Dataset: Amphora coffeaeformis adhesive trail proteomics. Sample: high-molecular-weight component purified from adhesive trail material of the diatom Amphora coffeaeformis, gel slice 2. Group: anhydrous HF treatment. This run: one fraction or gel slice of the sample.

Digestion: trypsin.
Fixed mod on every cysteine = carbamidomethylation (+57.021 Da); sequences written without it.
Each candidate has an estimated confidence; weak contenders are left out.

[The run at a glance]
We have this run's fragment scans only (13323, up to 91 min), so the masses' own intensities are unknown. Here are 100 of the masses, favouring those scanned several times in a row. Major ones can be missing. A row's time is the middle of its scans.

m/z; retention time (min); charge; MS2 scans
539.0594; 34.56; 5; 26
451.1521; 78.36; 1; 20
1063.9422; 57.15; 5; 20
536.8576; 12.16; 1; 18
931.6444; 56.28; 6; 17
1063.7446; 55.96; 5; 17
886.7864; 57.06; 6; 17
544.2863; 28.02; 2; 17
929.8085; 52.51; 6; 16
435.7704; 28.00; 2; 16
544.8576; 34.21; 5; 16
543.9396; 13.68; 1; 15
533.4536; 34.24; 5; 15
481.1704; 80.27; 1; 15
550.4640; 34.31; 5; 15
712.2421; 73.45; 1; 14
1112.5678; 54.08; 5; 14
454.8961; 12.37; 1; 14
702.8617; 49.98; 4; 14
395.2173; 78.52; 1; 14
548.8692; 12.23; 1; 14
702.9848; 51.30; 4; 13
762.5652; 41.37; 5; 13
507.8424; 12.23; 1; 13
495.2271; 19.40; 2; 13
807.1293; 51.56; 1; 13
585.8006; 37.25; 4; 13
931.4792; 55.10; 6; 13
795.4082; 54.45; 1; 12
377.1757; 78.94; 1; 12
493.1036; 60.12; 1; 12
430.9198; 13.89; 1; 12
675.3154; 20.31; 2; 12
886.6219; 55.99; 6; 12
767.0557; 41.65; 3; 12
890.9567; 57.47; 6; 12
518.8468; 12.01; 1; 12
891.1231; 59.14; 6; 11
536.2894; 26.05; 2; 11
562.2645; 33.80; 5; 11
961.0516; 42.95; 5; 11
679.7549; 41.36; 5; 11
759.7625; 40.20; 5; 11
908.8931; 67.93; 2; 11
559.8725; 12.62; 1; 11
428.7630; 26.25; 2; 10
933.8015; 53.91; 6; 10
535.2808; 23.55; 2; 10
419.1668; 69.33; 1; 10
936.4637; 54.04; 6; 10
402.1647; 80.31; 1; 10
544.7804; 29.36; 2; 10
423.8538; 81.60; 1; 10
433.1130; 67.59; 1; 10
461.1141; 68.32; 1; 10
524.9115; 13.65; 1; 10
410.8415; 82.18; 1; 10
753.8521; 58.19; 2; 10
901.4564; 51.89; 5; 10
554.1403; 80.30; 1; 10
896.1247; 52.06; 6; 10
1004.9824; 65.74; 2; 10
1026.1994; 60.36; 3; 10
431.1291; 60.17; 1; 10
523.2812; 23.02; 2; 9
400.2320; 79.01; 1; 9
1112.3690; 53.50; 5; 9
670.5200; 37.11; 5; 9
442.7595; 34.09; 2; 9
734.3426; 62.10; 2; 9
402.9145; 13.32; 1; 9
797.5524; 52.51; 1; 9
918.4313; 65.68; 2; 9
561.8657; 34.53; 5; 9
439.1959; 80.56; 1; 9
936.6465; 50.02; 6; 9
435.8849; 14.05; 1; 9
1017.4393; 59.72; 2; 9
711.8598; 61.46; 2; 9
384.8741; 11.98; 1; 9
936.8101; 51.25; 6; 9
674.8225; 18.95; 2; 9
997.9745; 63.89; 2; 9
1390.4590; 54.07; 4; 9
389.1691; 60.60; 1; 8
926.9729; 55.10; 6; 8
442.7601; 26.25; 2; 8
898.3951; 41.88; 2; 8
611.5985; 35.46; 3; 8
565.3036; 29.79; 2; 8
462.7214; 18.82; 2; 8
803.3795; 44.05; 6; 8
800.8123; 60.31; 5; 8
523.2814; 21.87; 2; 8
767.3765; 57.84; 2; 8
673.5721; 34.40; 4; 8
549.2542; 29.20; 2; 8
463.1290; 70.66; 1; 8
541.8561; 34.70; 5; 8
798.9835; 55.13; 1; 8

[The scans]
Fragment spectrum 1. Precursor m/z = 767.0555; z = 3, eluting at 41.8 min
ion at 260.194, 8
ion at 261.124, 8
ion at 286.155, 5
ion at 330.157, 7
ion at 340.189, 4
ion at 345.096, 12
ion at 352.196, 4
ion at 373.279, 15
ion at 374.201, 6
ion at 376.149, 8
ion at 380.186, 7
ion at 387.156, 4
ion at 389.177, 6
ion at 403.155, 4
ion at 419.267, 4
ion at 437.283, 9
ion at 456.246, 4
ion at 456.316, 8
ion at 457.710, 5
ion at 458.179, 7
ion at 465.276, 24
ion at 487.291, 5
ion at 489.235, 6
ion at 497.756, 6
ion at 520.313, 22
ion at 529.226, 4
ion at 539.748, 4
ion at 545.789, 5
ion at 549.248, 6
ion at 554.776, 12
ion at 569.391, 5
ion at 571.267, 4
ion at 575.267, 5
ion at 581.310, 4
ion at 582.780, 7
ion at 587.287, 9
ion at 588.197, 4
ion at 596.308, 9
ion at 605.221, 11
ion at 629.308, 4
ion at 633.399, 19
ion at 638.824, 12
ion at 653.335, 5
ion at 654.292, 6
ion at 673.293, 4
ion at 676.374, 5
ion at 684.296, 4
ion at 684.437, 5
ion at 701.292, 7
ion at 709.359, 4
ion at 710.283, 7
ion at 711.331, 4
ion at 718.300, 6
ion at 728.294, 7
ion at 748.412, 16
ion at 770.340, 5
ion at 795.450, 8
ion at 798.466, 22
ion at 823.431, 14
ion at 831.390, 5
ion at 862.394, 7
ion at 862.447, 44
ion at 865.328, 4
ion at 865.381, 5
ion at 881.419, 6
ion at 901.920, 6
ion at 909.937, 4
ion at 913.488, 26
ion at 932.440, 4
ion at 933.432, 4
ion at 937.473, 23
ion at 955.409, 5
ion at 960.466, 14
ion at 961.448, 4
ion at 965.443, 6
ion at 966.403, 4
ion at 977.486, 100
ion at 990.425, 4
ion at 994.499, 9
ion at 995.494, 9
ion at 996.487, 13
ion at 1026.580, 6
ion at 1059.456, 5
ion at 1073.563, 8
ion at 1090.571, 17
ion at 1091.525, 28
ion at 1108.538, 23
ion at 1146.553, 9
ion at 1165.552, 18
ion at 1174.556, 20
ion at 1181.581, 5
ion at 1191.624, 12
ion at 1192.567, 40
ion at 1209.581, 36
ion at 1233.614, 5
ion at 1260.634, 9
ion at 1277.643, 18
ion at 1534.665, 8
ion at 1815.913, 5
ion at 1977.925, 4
Fragment matches: 260.194 y2+ | 373.279 y3+ | 520.313 y4+ | 633.399 y5+ | 748.412 y6+ | 862.447 y7+ | 977.486 y8+ | 1090.571 y9+ | 545.789 y9++ | 1191.624 y10+ | 596.308 y10++ | 653.335 y11++ | 465.276 b4+ | 676.374 b6+ | 823.431 b7+ | 937.473 b8+ | 994.499 b9+ | 497.756 b9++ | 1108.538 b10+ | 554.776 b10++ | 1209.581 b11+ | 456.316 y4-CH4SO+ | 798.466 y7-CH4SO+ | 913.488 y8-CH4SO+ | 960.466 y8-NH3+ | 1073.563 y9-NH3+ | 489.235 b9-NH3++ | 1091.525 b10-NH3+ | 1192.567 b11-NH3+ | 881.419 b16-H2O++ | 437.283 a4+ | 261.124 int(IM[+15.9949]) | 352.196 int(ITH) | 376.149 int(DIM[+15.9949]) | 387.156 int(NGNT) | 487.291 int(IM[+15.9949]LI) | 995.494 b9+ 13C
Interpretation: IITHPNFNGNTLDNDIM[+15.9949]LIK, probability 99%
Protein: Trypsin (P00761, Sus scrofa), a common contaminant

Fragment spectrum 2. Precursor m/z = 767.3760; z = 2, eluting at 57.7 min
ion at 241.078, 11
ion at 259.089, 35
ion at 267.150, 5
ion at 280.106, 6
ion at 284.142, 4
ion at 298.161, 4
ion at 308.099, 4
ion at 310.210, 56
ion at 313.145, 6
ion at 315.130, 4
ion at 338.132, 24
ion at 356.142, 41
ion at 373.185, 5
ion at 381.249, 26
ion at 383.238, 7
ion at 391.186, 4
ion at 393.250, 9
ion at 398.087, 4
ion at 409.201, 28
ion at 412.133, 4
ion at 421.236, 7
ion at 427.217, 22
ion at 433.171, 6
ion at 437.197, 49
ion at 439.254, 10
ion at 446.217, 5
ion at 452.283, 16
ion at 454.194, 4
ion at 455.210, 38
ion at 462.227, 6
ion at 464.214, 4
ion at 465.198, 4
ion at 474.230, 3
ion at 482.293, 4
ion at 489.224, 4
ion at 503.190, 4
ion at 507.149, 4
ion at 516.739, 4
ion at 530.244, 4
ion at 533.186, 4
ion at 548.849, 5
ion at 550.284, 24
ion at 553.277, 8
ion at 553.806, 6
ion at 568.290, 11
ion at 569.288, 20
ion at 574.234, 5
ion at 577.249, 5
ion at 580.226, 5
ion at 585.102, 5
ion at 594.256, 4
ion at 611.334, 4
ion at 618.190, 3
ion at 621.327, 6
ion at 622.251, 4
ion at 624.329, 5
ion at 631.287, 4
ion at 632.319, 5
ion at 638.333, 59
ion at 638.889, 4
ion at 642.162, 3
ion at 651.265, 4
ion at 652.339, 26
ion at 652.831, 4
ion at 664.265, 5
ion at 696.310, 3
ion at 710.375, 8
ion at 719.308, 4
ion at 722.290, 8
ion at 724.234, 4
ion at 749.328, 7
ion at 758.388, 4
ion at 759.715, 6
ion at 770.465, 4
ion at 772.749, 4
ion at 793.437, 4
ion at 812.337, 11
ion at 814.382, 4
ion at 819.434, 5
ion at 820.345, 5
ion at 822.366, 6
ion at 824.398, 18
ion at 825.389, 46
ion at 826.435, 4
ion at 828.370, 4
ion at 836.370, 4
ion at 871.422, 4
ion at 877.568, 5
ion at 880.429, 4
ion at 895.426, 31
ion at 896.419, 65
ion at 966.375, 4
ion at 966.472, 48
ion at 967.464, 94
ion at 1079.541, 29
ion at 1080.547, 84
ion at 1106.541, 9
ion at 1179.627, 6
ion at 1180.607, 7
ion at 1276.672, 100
Fragment matches: 393.250 y3+ | 553.277 y4+ | 652.339 y5+ | 824.398 y7+ | 895.426 y8+ | 966.472 y9+ | 1079.541 y10+ | 638.333 y12++ | 259.089 b2+ | 356.142 b3+ | 455.210 b4+ | 568.290 b5+ | 710.375 b7+ | 241.078 b2-H2O+ | 338.132 b3-H2O+ | 437.197 b4-H2O+ | 550.284 b5-H2O+ | 621.327 b6-H2O+ | 427.217 a4+ | 758.388 parent-H2O++ | 310.210 int(PVL) | 315.130 int(AAGD) | 381.249 int(PVLA) | 439.254 int(EPVL) | 452.283 int(PVLAA)
Interpretation: EEPVLAAGDVCFVK, probability 99%
Protein: VWFD domain-containing protein (A0A516EZ46)

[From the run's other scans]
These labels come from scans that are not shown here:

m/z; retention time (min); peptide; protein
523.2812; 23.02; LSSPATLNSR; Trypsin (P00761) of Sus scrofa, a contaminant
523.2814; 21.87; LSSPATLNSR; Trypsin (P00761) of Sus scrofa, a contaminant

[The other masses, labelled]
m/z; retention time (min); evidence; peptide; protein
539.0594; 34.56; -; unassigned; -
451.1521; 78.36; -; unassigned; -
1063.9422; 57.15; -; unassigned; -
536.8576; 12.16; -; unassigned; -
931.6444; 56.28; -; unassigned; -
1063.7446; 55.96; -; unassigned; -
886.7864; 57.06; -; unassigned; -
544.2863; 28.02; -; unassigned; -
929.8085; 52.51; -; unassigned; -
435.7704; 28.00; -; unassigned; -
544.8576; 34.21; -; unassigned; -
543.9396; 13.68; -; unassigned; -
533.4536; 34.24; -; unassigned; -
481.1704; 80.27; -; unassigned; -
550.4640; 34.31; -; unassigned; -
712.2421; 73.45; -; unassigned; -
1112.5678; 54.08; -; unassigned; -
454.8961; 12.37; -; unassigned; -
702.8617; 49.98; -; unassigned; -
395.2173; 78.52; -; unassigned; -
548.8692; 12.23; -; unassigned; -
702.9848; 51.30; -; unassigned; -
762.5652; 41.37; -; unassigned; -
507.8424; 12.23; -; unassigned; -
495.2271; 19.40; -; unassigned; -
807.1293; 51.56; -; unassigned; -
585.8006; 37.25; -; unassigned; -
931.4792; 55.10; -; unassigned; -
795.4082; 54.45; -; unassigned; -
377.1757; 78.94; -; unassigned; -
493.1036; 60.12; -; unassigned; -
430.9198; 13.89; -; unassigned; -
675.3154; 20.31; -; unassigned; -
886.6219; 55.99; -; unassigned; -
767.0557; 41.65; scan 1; IITHPNFNGNTLDNDIM[+15.9949]LIK; Trypsin (P00761) of Sus scrofa, a contaminant
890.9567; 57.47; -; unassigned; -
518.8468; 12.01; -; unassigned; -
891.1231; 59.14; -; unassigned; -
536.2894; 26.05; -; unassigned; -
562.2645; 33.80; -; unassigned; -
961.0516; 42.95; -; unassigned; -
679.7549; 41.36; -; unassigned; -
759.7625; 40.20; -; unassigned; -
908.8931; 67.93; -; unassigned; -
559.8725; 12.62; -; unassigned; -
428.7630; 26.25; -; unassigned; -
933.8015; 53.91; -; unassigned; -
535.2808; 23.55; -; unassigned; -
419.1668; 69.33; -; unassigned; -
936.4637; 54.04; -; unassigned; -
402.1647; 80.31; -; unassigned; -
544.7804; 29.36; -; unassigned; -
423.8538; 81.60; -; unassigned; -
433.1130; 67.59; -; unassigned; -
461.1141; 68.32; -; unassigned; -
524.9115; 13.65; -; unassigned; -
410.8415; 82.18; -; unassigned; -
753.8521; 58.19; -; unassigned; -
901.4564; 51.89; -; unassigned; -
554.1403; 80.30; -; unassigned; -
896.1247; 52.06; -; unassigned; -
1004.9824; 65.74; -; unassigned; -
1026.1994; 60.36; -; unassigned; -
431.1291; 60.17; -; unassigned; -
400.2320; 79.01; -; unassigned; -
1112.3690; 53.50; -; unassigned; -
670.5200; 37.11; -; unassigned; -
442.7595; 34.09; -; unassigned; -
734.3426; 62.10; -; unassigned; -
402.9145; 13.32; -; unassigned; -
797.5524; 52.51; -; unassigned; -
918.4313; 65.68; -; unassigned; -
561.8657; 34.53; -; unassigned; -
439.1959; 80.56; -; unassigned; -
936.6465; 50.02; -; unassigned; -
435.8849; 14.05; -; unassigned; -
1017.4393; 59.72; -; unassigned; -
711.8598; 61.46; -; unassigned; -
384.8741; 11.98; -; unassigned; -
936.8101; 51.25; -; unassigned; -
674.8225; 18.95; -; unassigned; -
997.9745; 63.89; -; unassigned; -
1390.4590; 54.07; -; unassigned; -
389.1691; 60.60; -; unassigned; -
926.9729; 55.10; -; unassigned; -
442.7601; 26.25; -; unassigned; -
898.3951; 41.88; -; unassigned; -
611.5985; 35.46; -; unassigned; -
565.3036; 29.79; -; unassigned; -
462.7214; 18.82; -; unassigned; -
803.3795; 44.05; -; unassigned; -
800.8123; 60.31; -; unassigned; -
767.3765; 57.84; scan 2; EEPVLAAGDVCFVK; VWFD domain-containing protein (A0A516EZ46)
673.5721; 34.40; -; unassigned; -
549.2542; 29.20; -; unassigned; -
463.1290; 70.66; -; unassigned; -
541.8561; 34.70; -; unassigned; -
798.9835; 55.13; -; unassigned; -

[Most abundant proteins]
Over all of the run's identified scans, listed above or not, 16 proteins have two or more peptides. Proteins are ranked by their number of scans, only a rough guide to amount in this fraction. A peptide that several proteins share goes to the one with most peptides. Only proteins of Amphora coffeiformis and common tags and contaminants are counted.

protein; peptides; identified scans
Trypsin (P00761, Sus scrofa), a common contaminant; 16; 245
Keratin, type II cytoskeletal 1 (KRT1, P04264, Homo sapiens), a common contaminant; 34; 99
Keratin, type II cytoskeletal 2 epidermal (KRT2, P35908, Homo sapiens), a common contaminant; 29; 58
Keratin, type I cytoskeletal 10 (KRT10, P13645, Homo sapiens), a common contaminant; 24; 58
Keratin, type I cytoskeletal 9 (KRT9, P35527, Homo sapiens), a common contaminant; 20; 58
VWFD domain-containing protein (A0A516EZ61); 12; 24
VWFD domain-containing protein (A0A516EZ46); 9; 24
VWFD domain-containing protein (A0A516EZ45); 6; 15
VWFD domain-containing protein (A0A516EZ43); 5; 9
Keratin, type II cytoskeletal 5 (KRT5, P13647, Homo sapiens), a common contaminant; 7; 8
VWFD domain-containing protein (A0A516EZ38); 5; 8
Keratin, type I cytoskeletal 16 (KRT16, P08779, Homo sapiens), a common contaminant; 5; 5
Keratin, type I cytoskeletal 14 (KRT14, P02533, Homo sapiens), a common contaminant; 3; 5
Keratin, type II cytoskeletal 6A (KRT6A, P02538, Homo sapiens), a common contaminant; 2; 2
ATP synthase subunit beta (ACOF00016_LOCUS10512, A0A7S3P4X2); 2; 2
Oxygen-evolving enhancer protein (ACOF00016_LOCUS10568, A0A7S3P902); 2; 2